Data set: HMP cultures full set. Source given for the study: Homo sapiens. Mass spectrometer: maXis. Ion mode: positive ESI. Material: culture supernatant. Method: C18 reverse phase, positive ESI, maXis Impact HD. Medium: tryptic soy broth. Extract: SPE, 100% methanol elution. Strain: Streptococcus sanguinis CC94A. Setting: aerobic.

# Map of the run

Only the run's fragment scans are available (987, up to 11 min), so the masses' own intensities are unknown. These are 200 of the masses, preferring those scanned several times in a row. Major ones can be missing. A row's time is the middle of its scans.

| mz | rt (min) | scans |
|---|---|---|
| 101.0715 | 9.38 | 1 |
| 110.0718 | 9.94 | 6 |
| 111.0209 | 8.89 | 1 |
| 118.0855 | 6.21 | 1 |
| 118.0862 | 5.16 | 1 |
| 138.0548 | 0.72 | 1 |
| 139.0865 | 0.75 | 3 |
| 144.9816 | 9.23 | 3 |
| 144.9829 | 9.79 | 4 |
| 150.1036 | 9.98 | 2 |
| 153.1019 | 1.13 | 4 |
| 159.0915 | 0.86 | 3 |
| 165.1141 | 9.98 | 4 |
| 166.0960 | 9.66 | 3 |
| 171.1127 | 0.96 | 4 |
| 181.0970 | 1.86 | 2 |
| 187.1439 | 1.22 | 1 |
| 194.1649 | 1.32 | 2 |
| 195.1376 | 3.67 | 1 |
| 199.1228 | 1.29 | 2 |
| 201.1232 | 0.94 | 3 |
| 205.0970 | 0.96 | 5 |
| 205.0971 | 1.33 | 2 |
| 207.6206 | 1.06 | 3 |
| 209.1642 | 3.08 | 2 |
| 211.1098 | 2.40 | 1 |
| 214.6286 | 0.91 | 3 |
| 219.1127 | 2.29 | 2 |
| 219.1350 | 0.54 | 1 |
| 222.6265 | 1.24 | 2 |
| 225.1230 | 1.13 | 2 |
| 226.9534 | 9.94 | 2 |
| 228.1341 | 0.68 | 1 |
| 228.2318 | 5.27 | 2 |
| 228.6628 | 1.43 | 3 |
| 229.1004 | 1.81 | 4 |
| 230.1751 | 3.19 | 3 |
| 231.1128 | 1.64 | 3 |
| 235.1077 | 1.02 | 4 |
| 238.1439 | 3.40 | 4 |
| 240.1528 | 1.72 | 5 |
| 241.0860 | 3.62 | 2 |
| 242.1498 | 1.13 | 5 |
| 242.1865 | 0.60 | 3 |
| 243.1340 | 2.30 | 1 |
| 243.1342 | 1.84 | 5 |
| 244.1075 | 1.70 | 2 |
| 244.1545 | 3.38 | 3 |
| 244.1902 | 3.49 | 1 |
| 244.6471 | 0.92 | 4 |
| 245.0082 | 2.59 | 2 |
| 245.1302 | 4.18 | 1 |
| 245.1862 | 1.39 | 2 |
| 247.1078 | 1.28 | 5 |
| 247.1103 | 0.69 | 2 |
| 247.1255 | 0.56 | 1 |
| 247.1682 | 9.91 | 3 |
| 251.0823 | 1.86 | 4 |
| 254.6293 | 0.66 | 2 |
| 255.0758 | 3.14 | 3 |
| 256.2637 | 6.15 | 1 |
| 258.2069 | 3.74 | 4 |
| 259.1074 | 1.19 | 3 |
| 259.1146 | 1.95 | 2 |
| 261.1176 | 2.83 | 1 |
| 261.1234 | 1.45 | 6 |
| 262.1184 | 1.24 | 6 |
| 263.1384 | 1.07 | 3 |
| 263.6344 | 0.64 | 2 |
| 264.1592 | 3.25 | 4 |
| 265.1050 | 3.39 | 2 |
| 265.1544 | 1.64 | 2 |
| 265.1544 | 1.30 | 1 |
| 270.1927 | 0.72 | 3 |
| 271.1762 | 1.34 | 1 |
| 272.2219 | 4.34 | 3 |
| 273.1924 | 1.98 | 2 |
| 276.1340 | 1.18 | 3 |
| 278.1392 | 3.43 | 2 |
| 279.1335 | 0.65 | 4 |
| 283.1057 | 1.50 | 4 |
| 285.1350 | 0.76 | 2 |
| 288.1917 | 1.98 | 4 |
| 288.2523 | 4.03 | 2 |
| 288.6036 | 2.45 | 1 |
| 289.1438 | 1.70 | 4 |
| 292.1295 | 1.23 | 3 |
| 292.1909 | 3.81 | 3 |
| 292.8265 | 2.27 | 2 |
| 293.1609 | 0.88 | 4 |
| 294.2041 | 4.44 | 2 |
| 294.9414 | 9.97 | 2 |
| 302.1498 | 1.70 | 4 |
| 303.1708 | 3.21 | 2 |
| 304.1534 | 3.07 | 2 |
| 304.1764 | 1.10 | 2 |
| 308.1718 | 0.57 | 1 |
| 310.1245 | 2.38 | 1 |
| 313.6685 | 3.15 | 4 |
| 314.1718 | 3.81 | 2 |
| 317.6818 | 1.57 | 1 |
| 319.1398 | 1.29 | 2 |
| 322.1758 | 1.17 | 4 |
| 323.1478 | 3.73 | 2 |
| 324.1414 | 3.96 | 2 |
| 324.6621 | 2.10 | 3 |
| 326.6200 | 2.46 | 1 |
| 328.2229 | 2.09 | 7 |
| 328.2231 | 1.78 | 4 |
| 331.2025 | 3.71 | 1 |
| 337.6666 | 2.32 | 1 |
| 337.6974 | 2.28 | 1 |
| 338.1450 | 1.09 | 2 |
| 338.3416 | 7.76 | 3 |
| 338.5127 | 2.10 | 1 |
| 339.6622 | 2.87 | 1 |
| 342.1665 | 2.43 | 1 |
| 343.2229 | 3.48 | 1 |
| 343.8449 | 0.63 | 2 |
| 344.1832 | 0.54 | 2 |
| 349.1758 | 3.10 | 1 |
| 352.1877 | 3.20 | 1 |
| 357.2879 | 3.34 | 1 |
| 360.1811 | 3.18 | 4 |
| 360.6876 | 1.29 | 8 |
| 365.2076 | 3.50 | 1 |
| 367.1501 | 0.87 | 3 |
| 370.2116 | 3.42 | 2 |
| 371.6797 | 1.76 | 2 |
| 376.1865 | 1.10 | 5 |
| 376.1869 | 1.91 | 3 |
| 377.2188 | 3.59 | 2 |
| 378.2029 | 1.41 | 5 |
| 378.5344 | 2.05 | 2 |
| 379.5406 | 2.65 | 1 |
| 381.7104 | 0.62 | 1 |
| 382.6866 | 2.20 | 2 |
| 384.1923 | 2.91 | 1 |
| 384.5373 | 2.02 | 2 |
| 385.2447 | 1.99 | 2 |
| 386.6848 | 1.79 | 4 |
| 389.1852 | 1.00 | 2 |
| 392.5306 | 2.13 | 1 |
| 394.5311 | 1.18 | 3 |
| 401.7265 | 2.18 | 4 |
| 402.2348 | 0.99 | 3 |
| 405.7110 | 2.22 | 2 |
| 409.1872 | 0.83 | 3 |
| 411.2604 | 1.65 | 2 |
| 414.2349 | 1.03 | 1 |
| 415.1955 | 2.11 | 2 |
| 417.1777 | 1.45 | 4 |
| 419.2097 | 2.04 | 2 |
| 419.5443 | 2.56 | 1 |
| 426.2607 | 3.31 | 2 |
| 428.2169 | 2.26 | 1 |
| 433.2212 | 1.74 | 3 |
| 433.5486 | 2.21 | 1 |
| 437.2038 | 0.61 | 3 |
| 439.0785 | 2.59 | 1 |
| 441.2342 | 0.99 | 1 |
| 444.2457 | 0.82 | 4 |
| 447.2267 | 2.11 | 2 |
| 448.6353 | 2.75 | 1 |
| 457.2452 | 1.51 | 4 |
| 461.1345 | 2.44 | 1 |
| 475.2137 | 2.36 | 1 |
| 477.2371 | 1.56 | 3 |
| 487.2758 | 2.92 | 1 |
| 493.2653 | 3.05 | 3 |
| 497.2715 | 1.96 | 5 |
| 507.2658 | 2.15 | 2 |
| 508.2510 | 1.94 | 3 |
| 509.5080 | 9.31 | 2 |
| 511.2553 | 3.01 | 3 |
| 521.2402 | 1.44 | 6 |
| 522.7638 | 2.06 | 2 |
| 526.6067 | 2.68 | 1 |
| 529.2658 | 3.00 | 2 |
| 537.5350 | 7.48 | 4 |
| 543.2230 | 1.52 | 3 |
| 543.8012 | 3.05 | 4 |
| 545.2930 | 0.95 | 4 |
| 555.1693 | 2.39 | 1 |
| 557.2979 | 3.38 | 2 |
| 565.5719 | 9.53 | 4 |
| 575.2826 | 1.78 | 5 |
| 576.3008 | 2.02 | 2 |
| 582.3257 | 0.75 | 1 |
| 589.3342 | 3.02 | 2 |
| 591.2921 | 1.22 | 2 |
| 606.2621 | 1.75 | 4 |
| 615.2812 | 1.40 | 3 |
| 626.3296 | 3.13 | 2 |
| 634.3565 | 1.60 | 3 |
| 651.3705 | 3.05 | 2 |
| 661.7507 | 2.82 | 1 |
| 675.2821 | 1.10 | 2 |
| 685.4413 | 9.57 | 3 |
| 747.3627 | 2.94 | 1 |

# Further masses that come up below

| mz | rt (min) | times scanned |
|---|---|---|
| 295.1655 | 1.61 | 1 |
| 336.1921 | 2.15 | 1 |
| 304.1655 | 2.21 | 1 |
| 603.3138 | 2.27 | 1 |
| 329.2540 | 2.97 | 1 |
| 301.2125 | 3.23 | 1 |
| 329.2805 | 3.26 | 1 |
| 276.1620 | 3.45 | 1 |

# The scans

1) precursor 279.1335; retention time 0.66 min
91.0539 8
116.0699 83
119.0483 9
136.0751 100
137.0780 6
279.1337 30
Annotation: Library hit: tyrosyl-proline; C14H18N2O4; [M+H]+; NC(Cc1ccc(O)cc1)C(=O)N1CCCC1C(=O)O.
Annotated peaks: 279.1337 precursor; 136.0751 C8H10NO+ tyrosine immonium; 119.0483 C8H7O+; 116.0699 C5H10NO2+ (*N1CCCC1C(=O)O); 91.0539 C7H7+ benzyl/tropylium

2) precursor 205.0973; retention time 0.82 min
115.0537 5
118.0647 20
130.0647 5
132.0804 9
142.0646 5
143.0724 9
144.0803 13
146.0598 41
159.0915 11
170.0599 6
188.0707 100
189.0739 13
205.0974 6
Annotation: C11H12N2O2, seen as [M+H]+. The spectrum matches Tryptophan, NC(Cc1c[nH]c2ccccc12)C(=O)O (MSI level 2). Alternative with the same formula: O=C(O)CNCc1c[nH]c2ccccc12.
Annotated peaks: 205.0974 precursor; 188.0707 C11H10NO2+ (loss of NH3); 170.0599 C11H8NO+ (loss of H2O + NH3); 159.0915 C10H11N2+ (loss of CH2O2); 146.0598 C9H8NO+ (loss of C2H5NO); 144.0803 C10H10N+ (loss of CH3NO2); 142.0646 C10H8N+ (loss of CH5NO2); 132.0804 C9H10N+ (loss of C2H3NO2); 130.0647 C9H8N+ (loss of C2H5NO2); 118.0647 C8H8N+ (loss of C3H5NO2); 115.0537 C9H7+ (loss of C2H6N2O2)

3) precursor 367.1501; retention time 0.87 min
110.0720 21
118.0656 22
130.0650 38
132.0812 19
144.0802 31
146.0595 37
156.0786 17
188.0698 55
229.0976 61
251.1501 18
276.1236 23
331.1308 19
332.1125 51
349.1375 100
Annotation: Likely 1-beta-D-Glucopyranosyl-L-tryptophan, NC(Cc1cn(C2OC(CO)C(O)C(O)C2O)c2ccccc12)C(=O)O or a close isomer (C17H22N2O7, [M+H]+).
Annotated peaks: 349.1375 C17H21N2O6+ (loss of H2O); 332.1125 C17H18NO6+ (loss of H2O + NH3); 276.1236 C15H18NO4+ (loss of C2H5NO3); 251.1501 C14H21NO3+•; 229.0976 C13H13N2O2+; 188.0698 C11H10NO2+; 146.0595 C9H8NO+; 144.0802 C10H10N+; 132.0812 C9H10N+; 130.0650 C9H8N+; 118.0656 C8H8N+

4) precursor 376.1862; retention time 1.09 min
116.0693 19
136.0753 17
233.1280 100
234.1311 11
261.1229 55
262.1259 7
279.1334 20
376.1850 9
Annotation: Likely Pro-Tyr-Pro, O=C(NC(Cc1ccc(O)cc1)C(=O)N1CCCC1C(=O)O)C1CCCN1 or a close isomer (C19H25N3O5, [M+H]+).
Annotated peaks: 376.1850 precursor; 279.1334 C14H19N2O4+ (loss of C5H7NO); 261.1229 C14H17N2O3+; 233.1280 C13H17N2O2+; 136.0753 C8H10NO+; 116.0693 C5H10NO2+

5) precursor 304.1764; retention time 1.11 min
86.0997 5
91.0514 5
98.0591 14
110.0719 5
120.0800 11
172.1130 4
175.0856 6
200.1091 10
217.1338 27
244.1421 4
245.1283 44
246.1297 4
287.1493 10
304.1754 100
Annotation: Likely N=C(N)NCCCC1NC(=O)C(Cc2ccccc2)NC1=O or a close isomer (C15H21N5O2, [M+H]+).
Annotated peaks: 304.1754 precursor; 287.1493 C15H19N4O2+ (loss of NH3); 245.1283 C14H17N2O2+ (loss of CH5N3); 217.1338 C13H17N2O+ (loss of C2H5N3O); 175.0856 C10H11N2O+; 120.0800 C8H10N+; 110.0719 C5H8N3+; 98.0591 C5H8NO+

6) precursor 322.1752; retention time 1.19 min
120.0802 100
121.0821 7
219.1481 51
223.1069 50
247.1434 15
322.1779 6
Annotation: Likely Val-Phe-Gly, CC(C)C(N)C(=O)NC(Cc1ccccc1)C(=O)NCC(=O)O or a close isomer (C16H23N3O4, [M+H]+).
Annotated peaks: 247.1434 C14H19N2O2+ (loss of C2H5NO2); 223.1069 C11H15N2O3+ (loss of C5H9NO); 219.1481 C13H19N2O+; 120.0802 C8H10N+

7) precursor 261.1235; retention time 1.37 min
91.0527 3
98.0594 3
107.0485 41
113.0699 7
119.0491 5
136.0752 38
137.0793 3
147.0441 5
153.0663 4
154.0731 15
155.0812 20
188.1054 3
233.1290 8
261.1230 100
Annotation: [M+H]+, C14H16N2O3, O=C1C(Cc2ccc(O)cc2)N=C(O)C2CCCN12, cyclo(tyrosyl-prolyl) [level 2].
Annotated peaks: 261.1230 precursor; 233.1290 C13H17N2O2+ (loss of CO); 188.1054 C12H14NO+ (loss of C2H3NO2); 155.0812 C7H11N2O2+ (*C1N=C(O)C2CCCN2C1=O); 154.0731 C7H10N2O2+•; 153.0663 C7H9N2O2+ (*C1N=C(O)C2CCCN2C1=O); 147.0441 C9H7O2+; 136.0752 C8H10NO+ tyrosine immonium; 119.0491 C8H7O+; 113.0699 C5H9N2O+; 107.0485 C7H7O+ hydroxybenzyl; 98.0594 C5H8NO+

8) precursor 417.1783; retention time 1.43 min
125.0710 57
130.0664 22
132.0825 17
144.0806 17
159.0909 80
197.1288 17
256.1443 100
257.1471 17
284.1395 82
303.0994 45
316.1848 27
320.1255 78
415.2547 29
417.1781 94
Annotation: Likely O=C(O)CC(NC(=O)C(Cc1c[nH]c2ccccc12)NC(=O)C1CCCN1)C(=O)O or a close isomer (C20H24N4O6, [M+H]+).
Annotated peaks: 417.1781 precursor; 303.0994 C18H13N3O2+•; 284.1395 C16H18N3O2+; 256.1443 C15H18N3O+; 197.1288 C10H17N2O2+; 159.0909 C10H11N2+; 144.0806 C10H10N+; 125.0710 C6H9N2O+

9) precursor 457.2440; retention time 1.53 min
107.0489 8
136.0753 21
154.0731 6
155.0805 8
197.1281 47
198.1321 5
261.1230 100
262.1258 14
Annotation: Tentatively Mabetailiamide, CC(C)C1NC(=O)C2CCCN2C(=O)C(Cc2ccc(O)cc2)NC(=O)C2CCCN2C1=O or a related isomer (C24H32N4O5, [M+H]+).
Annotated peaks: 261.1230 C14H17N2O3+; 197.1281 C10H17N2O2+; 155.0805 C7H11N2O2+; 136.0753 C8H10NO+; 107.0489 C7H7O+

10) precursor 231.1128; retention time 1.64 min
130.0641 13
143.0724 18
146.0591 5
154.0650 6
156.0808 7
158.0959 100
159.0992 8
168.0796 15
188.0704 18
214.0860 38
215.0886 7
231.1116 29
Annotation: Level 2: Tetrahydroharman-3-carboxylic acid | C13H14N2O2 | [M+H]+ | CC1NC(C(=O)O)Cc2c1[nH]c1ccccc21.
Annotated peaks: 231.1116 precursor; 214.0860 C13H12NO2+ (loss of NH3); 188.0704 C11H10NO2+ (loss of C2H5N); 168.0796 C12H10N+ (loss of CH5NO2); 158.0959 C11H12N+ (loss of C2H3NO2); 156.0808 C11H10N+ (loss of C2H5NO2); 154.0650 C11H8N+ (loss of C2H7NO2); 146.0591 C9H8NO+ (loss of C4H7NO); 143.0724 C10H9N+•; 130.0641 C9H8N+ indolylmethyl (quinolinium)

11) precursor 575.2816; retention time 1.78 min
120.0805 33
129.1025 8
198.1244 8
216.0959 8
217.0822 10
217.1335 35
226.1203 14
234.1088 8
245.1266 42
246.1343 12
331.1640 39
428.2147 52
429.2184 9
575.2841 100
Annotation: Likely NC(=O)CCC(NC(=O)C1CCCN1C(=O)C1CCCN1C(=O)C(N)Cc1ccccc1)C(=O)NC(CO)C(=O)O or a close isomer (C27H38N6O8, [M+H]+).
Annotated peaks: 575.2841 precursor; 331.1640 C18H23N2O4+; 234.1088 C8H16N3O5+; 217.1335 C13H17N2O+; 129.1025 C6H13N2O+; 120.0805 C8H10N+

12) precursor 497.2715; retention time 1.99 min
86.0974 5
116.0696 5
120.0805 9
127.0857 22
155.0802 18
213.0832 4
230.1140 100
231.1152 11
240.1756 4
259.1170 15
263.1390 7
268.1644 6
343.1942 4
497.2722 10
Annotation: Tentatively CCC(C)C(NC(=O)C1CCCN1C(=O)CN)C(=O)N1CCCC1C(=O)NC(CC(N)=O)C(=O)O or a related isomer (C22H36N6O7, [M+H]+).
Annotated peaks: 497.2722 precursor; 343.1942 C10H27N6O7+; 268.1644 C13H22N3O3+; 263.1390 C14H19N2O3+; 240.1756 C17H22N+; 230.1140 C9H16N3O4+; 213.0832 C4H13N4O6+; 155.0802 C7H11N2O2+; 127.0857 C6H11N2O+; 120.0805 C8H10N+; 116.0696 C5H10NO2+

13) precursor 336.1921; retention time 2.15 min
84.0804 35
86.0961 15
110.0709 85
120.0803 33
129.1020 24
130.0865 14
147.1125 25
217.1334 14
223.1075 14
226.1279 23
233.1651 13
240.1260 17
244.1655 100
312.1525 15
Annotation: Tentatively Leu-Phe-Gly, CC(C)CC(N)C(=O)NC(Cc1ccccc1)C(=O)NCC(=O)O or a related isomer (C17H25N3O4, [M+H]+). Class: Polypeptides. A better scan would help confirm this.
Annotated peaks: 244.1655 C11H22N3O3+ (loss of C6H4O); 240.1260 C15H16N2O+•; 233.1651 C14H21N2O+; 223.1075 C11H15N2O3+; 217.1334 C13H17N2O+; 147.1125 C6H15N2O2+; 130.0865 C6H12NO2+; 129.1020 C6H13N2O+; 120.0803 C8H10N+; 110.0709 C5H8N3+; 86.0961 C5H12N+; 84.0804 C5H10N+
Chance of each structure for C17H25N3O4 [M+H]+: Leu-Phe-Gly, CC(C)CC(N)C(=O)NC(Cc1ccccc1)C(=O)NCC(=O)O, p=0.31; Ile-Phe-Gly, CCC(C)C(N)C(=O)NC(Cc1ccccc1)C(=O)NCC(=O)O, p=0.05; something else, p=0.64

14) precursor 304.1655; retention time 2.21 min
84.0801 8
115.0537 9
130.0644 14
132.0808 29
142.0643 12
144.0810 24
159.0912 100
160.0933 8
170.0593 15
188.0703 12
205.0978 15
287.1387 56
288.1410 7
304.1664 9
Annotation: Tentatively tryptophylvaline, CC(C)C(NC(=O)C(N)Cc1c[nH]c2ccccc12)C(=O)O or a related isomer (C16H21N3O3, [M+H]+).
Annotated peaks: 304.1664 precursor; 287.1387 C16H19N2O3+ (loss of NH3); 205.0978 C11H13N2O2+ (loss of C5H9NO); 188.0703 C11H10NO2+; 170.0593 C11H8NO+; 159.0912 C10H11N2+; 144.0810 C10H10N+; 142.0643 C10H8N+; 132.0808 C9H10N+; 130.0644 C9H8N+; 115.0537 C9H7+; 84.0801 C5H10N+

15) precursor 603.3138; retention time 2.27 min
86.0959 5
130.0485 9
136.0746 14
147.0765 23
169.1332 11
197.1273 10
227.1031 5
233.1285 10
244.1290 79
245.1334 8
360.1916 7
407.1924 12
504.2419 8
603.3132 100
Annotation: Likely CC(C)C(N)C(=O)N1CCCC1C(=O)NC(Cc1ccc(O)cc1)C(=O)N1CCCC1C(=O)NC(CCC(N)=O)C(=O)O or a close isomer (C29H42N6O8, [M+H]+).
Annotated peaks: 603.3132 precursor; 504.2419 C24H34N5O7+ (loss of C5H9NO); 407.1924 C19H27N4O6+; 360.1916 C19H26N3O4+; 244.1290 C10H18N3O4+; 233.1285 C13H17N2O2+; 197.1273 C10H17N2O2+; 169.1332 C9H17N2O+; 147.0765 C5H11N2O3+; 136.0746 C8H10NO+; 86.0959 C5H12N+

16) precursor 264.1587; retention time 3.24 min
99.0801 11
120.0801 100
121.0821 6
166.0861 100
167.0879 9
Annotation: C15H21NO3, seen as [M+H]+. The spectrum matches Phe-C6:0, CCCCCC(=O)NC(Cc1ccccc1)C(=O)O (MSI level 2).
Annotated peaks: 166.0861 C9H12NO2+ (*NC(Cc1ccccc1)C(=O)O); 120.0801 C8H10N+ phenylalanine immonium; 99.0801 C6H11O+ (*C(=O)CCCCC)

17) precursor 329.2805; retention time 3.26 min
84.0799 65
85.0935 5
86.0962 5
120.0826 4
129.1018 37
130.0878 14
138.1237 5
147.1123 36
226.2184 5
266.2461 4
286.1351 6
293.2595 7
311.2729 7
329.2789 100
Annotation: Tentatively Lys-C12:0, CCCCCCCCCCCC(=O)NC(CCCCN)C(=O)O or a related isomer (C18H36N2O3, [M+H]+).
Annotated peaks: 329.2789 precursor; 293.2595 C18H33N2O+ (loss of 2 H2O); 266.2461 C17H32NO+ (loss of CH5NO2); 147.1123 C6H15N2O2+; 129.1018 C6H13N2O+; 86.0962 C5H12N+; 84.0799 C5H10N+

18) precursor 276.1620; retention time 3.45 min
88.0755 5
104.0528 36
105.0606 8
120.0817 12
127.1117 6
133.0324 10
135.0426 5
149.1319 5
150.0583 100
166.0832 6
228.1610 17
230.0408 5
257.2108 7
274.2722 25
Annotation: Likely Met-C8:0, CCCCCCCC(=O)NC(CCSC)C(=O)O or a close isomer (C13H25NO3S, [M+H]+). A better scan would help confirm this.
Annotated peaks: 150.0583 C5H12NO2S+; 149.1319 C11H17+; 133.0324 C5H9O2S+; 127.1117 C8H15O+; 104.0528 C4H10NS+; 88.0755 C4H10NO+
Chance of each structure for C13H25NO3S [M+H]+: Met-C8:0, CCCCCCCC(=O)NC(CCSC)C(=O)O, p=0.35; something else, p=0.65

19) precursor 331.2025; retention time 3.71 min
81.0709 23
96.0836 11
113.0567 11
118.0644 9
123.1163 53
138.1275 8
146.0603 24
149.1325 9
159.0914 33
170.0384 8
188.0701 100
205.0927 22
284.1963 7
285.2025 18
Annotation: Likely Trp-C8:0, CCCCCCCC(=O)NC(Cc1c[nH]c2ccccc12)C(=O)O or a close isomer (C19H26N2O3, [M+H]+). Class: Carboxylic acids and derivatives.
Annotated peaks: 188.0701 C11H10NO2+; 159.0914 C10H11N2+; 149.1325 C11H17+; 146.0603 C9H8NO+; 138.1275 C9H16N+; 123.1163 C9H15+; 118.0644 C8H8N+
Chance of each structure for C19H26N2O3 [M+H]+: Trp-C8:0, CCCCCCCC(=O)NC(Cc1c[nH]c2ccccc12)C(=O)O, p=0.41; 3-(1H-indol-3-yl)-2-(2-propylpentanoylamino)propanoic acid, CCCC(CCC)C(=O)NC(Cc1c[nH]c2ccccc12)C(=O)O, p=0.09; something else, p=0.50

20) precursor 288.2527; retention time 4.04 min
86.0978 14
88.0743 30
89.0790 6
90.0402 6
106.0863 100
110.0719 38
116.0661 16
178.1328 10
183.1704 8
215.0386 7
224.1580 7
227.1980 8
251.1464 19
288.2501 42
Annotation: Tentatively Lauryl diethanolamide, CCCCCCCCCCCC(=O)N(CCO)CCO or a related isomer (C16H33NO3, [M+H]+).
Annotated peaks: 288.2501 precursor; 106.0863 C4H12NO2+

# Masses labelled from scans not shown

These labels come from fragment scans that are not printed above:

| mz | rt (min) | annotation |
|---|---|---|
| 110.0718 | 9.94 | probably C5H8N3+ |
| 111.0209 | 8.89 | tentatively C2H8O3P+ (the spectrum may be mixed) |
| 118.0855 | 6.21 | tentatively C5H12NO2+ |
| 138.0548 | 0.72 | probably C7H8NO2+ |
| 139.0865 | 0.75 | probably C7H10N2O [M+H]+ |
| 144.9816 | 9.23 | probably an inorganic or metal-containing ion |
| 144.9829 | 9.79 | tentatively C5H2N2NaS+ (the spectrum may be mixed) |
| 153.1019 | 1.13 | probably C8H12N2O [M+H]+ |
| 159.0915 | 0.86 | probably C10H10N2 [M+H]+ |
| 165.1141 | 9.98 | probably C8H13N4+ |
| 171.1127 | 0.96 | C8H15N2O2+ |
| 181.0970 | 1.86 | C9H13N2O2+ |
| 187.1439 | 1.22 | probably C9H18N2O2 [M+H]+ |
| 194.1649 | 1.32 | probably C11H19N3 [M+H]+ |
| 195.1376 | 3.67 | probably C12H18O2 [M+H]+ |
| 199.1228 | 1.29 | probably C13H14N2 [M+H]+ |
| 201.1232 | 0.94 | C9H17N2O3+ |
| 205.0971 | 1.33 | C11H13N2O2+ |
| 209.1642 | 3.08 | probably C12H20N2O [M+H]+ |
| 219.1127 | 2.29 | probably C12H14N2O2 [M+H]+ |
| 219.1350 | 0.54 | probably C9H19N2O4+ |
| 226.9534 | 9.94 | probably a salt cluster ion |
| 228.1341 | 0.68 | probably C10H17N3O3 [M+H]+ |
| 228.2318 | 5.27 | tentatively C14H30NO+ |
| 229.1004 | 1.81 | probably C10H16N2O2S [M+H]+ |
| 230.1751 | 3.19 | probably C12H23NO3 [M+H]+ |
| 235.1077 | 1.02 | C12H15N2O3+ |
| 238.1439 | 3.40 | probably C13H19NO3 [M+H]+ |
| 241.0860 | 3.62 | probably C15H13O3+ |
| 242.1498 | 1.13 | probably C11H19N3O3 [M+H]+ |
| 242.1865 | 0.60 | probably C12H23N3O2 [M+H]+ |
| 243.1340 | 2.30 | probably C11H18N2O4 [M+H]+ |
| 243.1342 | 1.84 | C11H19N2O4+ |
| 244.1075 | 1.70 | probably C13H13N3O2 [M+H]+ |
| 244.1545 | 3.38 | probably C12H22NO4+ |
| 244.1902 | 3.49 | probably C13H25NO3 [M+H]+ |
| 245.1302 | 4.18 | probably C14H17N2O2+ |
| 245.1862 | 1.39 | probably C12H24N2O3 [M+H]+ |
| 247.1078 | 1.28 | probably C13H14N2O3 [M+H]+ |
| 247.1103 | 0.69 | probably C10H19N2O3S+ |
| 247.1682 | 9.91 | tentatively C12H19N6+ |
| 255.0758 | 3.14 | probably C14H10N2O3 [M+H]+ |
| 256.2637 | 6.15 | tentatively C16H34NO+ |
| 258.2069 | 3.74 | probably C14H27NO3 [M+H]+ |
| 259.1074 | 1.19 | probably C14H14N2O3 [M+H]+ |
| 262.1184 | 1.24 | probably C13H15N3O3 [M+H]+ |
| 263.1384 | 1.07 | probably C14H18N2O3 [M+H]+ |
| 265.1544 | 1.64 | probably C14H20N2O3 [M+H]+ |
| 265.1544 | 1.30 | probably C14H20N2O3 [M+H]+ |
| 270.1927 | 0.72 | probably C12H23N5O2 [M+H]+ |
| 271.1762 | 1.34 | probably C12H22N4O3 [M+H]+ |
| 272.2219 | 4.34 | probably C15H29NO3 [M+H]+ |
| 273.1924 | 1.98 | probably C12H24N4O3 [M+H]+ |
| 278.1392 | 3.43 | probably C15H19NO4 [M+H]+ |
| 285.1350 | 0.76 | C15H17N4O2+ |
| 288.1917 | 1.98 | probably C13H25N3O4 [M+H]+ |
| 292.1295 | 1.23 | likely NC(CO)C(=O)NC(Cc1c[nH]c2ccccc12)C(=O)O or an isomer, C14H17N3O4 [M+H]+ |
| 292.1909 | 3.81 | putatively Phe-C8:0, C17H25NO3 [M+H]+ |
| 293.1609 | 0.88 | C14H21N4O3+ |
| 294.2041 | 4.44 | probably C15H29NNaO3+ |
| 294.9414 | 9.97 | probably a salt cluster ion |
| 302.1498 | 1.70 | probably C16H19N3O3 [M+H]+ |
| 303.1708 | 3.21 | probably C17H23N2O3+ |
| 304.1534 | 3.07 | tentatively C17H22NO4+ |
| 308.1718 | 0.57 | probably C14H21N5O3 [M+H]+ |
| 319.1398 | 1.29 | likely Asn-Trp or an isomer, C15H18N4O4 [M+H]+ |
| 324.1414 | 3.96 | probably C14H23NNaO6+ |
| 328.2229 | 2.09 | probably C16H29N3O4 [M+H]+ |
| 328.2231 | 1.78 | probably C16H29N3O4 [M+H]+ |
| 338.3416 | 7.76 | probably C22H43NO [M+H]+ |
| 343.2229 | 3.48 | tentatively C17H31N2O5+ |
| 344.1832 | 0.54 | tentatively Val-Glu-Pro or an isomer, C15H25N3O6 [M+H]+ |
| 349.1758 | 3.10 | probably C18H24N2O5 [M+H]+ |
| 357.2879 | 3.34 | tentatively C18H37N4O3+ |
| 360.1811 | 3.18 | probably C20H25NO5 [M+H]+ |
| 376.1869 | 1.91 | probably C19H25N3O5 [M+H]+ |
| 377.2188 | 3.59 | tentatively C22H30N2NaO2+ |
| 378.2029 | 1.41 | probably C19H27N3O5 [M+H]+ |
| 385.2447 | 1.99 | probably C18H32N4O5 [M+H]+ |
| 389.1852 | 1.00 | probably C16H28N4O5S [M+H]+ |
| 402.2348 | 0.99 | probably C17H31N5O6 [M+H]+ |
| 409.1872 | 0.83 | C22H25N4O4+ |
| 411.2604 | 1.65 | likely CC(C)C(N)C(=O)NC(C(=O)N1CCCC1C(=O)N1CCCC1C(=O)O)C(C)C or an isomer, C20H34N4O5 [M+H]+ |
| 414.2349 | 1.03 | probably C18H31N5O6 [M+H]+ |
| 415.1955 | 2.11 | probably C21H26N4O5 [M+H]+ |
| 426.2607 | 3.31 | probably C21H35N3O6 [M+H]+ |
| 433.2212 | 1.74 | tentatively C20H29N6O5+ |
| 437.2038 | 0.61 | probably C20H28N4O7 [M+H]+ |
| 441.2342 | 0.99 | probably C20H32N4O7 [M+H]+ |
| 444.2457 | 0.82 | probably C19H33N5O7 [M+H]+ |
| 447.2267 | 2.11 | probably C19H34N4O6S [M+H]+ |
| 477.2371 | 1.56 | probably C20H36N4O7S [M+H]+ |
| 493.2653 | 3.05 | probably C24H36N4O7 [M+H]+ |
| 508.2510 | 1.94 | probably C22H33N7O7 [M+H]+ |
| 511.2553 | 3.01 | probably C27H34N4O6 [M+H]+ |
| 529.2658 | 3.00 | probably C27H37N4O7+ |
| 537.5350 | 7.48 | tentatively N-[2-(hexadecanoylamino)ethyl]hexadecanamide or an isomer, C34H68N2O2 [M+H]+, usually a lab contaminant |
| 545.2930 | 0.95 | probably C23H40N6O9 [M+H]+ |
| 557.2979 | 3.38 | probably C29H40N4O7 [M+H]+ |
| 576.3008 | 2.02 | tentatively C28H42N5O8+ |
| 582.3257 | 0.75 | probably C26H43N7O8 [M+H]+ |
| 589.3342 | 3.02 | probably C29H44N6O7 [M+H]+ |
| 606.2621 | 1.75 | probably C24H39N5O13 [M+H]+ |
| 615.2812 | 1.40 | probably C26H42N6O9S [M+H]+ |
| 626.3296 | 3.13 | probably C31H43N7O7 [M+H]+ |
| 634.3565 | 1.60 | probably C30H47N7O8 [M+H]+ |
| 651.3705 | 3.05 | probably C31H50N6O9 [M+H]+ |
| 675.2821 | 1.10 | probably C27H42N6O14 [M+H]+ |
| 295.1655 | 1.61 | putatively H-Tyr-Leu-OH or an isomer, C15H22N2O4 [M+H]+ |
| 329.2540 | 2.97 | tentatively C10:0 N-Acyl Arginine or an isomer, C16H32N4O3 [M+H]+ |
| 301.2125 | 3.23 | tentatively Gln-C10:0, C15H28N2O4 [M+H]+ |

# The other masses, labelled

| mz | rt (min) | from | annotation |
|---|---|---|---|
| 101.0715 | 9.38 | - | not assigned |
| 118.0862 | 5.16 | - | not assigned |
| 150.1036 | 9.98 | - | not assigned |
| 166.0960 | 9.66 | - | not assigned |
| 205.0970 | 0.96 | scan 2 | putatively Tryptophan or an isomer, C11H12N2O2 [M+H]+ |
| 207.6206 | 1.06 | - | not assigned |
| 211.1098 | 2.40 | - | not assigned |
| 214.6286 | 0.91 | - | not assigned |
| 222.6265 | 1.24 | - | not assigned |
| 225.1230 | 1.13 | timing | probably [M+H-NH3]+ of the molecule that gives 242.1498 (C11H19N3O3) |
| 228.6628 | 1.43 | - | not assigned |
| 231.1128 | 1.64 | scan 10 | putatively Tetrahydroharman-3-carboxylic acid, C13H14N2O2 [M+H]+ |
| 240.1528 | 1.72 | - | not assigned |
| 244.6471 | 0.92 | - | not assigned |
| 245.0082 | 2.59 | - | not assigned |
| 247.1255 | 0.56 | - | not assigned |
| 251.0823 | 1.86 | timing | probably [M+Na]+ of the molecule that gives 229.1004 (C10H16N2O2S) |
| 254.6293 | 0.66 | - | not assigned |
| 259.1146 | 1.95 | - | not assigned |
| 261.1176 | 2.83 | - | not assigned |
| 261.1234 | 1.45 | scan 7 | putatively cyclo(tyrosyl-prolyl), C14H16N2O3 [M+H]+ |
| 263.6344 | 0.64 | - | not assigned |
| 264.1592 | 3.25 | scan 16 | putatively Phe-C6:0, C15H21NO3 [M+H]+ |
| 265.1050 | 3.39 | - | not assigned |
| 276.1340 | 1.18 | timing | probably [M+NH4]+ of the molecule that gives 259.1074 (C14H14N2O3) |
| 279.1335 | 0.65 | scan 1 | putatively tyrosyl-proline, C14H18N2O4 [M+H]+ |
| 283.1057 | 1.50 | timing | probably [M+Na]+ of the molecule that gives 261.1234 (putatively cyclo(tyrosyl-prolyl)) |
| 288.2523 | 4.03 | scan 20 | tentatively Lauryl diethanolamide or an isomer, C16H33NO3 [M+H]+, usually a lab contaminant |
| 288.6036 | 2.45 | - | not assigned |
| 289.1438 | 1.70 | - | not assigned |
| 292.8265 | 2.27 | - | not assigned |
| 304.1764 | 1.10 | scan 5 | likely N=C(N)NCCCC1NC(=O)C(Cc2ccccc2)NC1=O or an isomer, C15H21N5O2 [M+H]+ |
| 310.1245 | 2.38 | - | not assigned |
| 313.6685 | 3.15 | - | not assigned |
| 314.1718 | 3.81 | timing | probably [M+Na]+ of the molecule that gives 292.1909 (putatively Phe-C8:0) |
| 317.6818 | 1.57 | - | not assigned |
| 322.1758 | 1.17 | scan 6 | likely Val-Phe-Gly or an isomer, C16H23N3O4 [M+H]+ |
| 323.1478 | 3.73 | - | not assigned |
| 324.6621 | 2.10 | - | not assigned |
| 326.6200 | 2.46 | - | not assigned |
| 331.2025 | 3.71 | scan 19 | likely Trp-C8:0 or an isomer, C19H26N2O3 [M+H]+ |
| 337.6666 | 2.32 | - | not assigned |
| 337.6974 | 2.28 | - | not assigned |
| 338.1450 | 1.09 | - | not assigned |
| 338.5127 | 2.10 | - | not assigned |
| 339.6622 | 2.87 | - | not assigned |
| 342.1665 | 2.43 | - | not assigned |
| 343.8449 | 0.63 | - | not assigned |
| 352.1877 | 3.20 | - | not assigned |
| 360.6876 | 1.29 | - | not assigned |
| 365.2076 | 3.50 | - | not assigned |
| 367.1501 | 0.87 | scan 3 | likely 1-beta-D-Glucopyranosyl-L-tryptophan or an isomer, C17H22N2O7 [M+H]+ |
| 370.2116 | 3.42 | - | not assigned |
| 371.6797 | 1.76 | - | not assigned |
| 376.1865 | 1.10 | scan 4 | likely Pro-Tyr-Pro or an isomer, C19H25N3O5 [M+H]+ |
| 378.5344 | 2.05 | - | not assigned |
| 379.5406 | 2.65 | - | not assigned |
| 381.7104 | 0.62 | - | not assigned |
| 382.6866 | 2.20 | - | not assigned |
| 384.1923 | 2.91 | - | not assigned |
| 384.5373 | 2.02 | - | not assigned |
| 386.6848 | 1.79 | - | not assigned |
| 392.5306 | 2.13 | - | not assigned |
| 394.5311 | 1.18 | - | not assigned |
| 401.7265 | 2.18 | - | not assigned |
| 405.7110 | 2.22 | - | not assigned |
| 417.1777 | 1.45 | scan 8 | likely O=C(O)CC(NC(=O)C(Cc1c[nH]c2ccccc12)NC(=O)C1CCCN1)C(=O)O or an isomer, C20H24N4O6 [M+H]+ |
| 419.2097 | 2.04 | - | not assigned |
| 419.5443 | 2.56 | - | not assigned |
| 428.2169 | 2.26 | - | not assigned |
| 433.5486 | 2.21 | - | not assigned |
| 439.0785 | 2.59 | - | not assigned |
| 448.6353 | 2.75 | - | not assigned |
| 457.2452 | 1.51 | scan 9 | tentatively Mabetailiamide or an isomer, C24H32N4O5 [M+H]+ |
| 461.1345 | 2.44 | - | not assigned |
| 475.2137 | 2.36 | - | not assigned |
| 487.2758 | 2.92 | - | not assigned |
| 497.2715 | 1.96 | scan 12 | tentatively CCC(C)C(NC(=O)C1CCCN1C(=O)CN)C(=O)N1CCCC1C(=O)NC(CC(N)=O)C(=O)O or an isomer, C22H36N6O7 [M+H]+ |
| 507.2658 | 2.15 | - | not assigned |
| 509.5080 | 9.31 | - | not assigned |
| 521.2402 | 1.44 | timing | probably [2M+H]+ of the molecule that gives 261.1234 (putatively cyclo(tyrosyl-prolyl)) |
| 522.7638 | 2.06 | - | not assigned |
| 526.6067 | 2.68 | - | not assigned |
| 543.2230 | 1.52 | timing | probably [2M+Na]+ of the molecule that gives 261.1234 (putatively cyclo(tyrosyl-prolyl)) |
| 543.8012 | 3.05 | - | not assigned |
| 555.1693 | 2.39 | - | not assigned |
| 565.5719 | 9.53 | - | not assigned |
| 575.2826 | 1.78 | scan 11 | likely NC(=O)CCC(NC(=O)C1CCCN1C(=O)C1CCCN1C(=O)C(N)Cc1ccccc1)C(=O)NC(CO)C(=O)O or an isomer, C27H38N6O8 [M+H]+ |
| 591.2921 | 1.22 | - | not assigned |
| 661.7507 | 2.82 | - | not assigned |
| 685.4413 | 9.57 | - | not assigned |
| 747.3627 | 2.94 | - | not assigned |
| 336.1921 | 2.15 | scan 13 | tentatively Leu-Phe-Gly or an isomer, C17H25N3O4 [M+H]+ |
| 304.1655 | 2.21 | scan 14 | tentatively tryptophylvaline or an isomer, C16H21N3O3 [M+H]+ |
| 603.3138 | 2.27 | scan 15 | likely CC(C)C(N)C(=O)N1CCCC1C(=O)NC(Cc1ccc(O)cc1)C(=O)N1CCCC1C(=O)NC(CCC(N)=O)C(=O)O or an isomer, C29H42N6O8 [M+H]+ |
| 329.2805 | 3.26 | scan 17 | tentatively Lys-C12:0 or an isomer, C18H36N2O3 [M+H]+ |
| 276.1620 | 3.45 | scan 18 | likely Met-C8:0 or an isomer, C13H25NO3S [M+H]+ |

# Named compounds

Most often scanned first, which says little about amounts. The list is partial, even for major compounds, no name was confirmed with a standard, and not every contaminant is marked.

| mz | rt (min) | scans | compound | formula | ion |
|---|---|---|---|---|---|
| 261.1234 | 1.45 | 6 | putatively cyclo(tyrosyl-prolyl) | C14H16N2O3 | [M+H]+ |
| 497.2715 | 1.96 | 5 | tentatively CCC(C)C(NC(=O)C1CCCN1C(=O)CN)C(=O)N1CCCC1C(=O)NC(CC(N)=O)C(=O)O or an isomer | C22H36N6O7 | [M+H]+ |
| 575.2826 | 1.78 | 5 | likely NC(=O)CCC(NC(=O)C1CCCN1C(=O)C1CCCN1C(=O)C(N)Cc1ccccc1)C(=O)NC(CO)C(=O)O or an isomer | C27H38N6O8 | [M+H]+ |
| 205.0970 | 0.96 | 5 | putatively Tryptophan or an isomer | C11H12N2O2 | [M+H]+ |
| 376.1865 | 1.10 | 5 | likely Pro-Tyr-Pro or an isomer | C19H25N3O5 | [M+H]+ |
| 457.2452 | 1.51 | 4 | tentatively Mabetailiamide or an isomer | C24H32N4O5 | [M+H]+ |
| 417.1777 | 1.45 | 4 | likely O=C(O)CC(NC(=O)C(Cc1c[nH]c2ccccc12)NC(=O)C1CCCN1)C(=O)O or an isomer | C20H24N4O6 | [M+H]+ |
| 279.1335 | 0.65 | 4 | putatively tyrosyl-proline | C14H18N2O4 | [M+H]+ |
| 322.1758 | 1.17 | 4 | likely Val-Phe-Gly or an isomer | C16H23N3O4 | [M+H]+ |
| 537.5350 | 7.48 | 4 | tentatively N-[2-(hexadecanoylamino)ethyl]hexadecanamide or an isomer, usually a lab contaminant | C34H68N2O2 | [M+H]+ |
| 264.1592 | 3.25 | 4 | putatively Phe-C6:0 | C15H21NO3 | [M+H]+ |
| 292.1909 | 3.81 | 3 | putatively Phe-C8:0 | C17H25NO3 | [M+H]+ |
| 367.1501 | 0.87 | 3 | likely 1-beta-D-Glucopyranosyl-L-tryptophan or an isomer | C17H22N2O7 | [M+H]+ |
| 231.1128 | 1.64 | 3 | putatively Tetrahydroharman-3-carboxylic acid | C13H14N2O2 | [M+H]+ |
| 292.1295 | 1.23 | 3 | likely NC(CO)C(=O)NC(Cc1c[nH]c2ccccc12)C(=O)O or an isomer | C14H17N3O4 | [M+H]+ |
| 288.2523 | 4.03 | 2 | tentatively Lauryl diethanolamide or an isomer, usually a lab contaminant | C16H33NO3 | [M+H]+ |
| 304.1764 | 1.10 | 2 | likely N=C(N)NCCCC1NC(=O)C(Cc2ccccc2)NC1=O or an isomer | C15H21N5O2 | [M+H]+ |
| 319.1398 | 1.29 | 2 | likely Asn-Trp or an isomer | C15H18N4O4 | [M+H]+ |
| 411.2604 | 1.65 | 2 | likely CC(C)C(N)C(=O)NC(C(=O)N1CCCC1C(=O)N1CCCC1C(=O)O)C(C)C or an isomer | C20H34N4O5 | [M+H]+ |
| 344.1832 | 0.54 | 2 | tentatively Val-Glu-Pro or an isomer | C15H25N3O6 | [M+H]+ |
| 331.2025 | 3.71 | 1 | likely Trp-C8:0 or an isomer | C19H26N2O3 | [M+H]+ |
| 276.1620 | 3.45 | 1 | likely Met-C8:0 or an isomer | C13H25NO3S | [M+H]+ |
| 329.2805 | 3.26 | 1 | tentatively Lys-C12:0 or an isomer | C18H36N2O3 | [M+H]+ |
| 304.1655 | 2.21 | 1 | tentatively tryptophylvaline or an isomer | C16H21N3O3 | [M+H]+ |
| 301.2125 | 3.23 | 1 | tentatively Gln-C10:0 | C15H28N2O4 | [M+H]+ |
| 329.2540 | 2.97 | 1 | tentatively C10:0 N-Acyl Arginine or an isomer | C16H32N4O3 | [M+H]+ |
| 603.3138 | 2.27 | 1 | likely CC(C)C(N)C(=O)N1CCCC1C(=O)NC(Cc1ccc(O)cc1)C(=O)N1CCCC1C(=O)NC(CCC(N)=O)C(=O)O or an isomer | C29H42N6O8 | [M+H]+ |
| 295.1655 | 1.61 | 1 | putatively H-Tyr-Leu-OH or an isomer | C15H22N2O4 | [M+H]+ |
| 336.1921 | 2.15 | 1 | tentatively Leu-Phe-Gly or an isomer | C17H25N3O4 | [M+H]+ |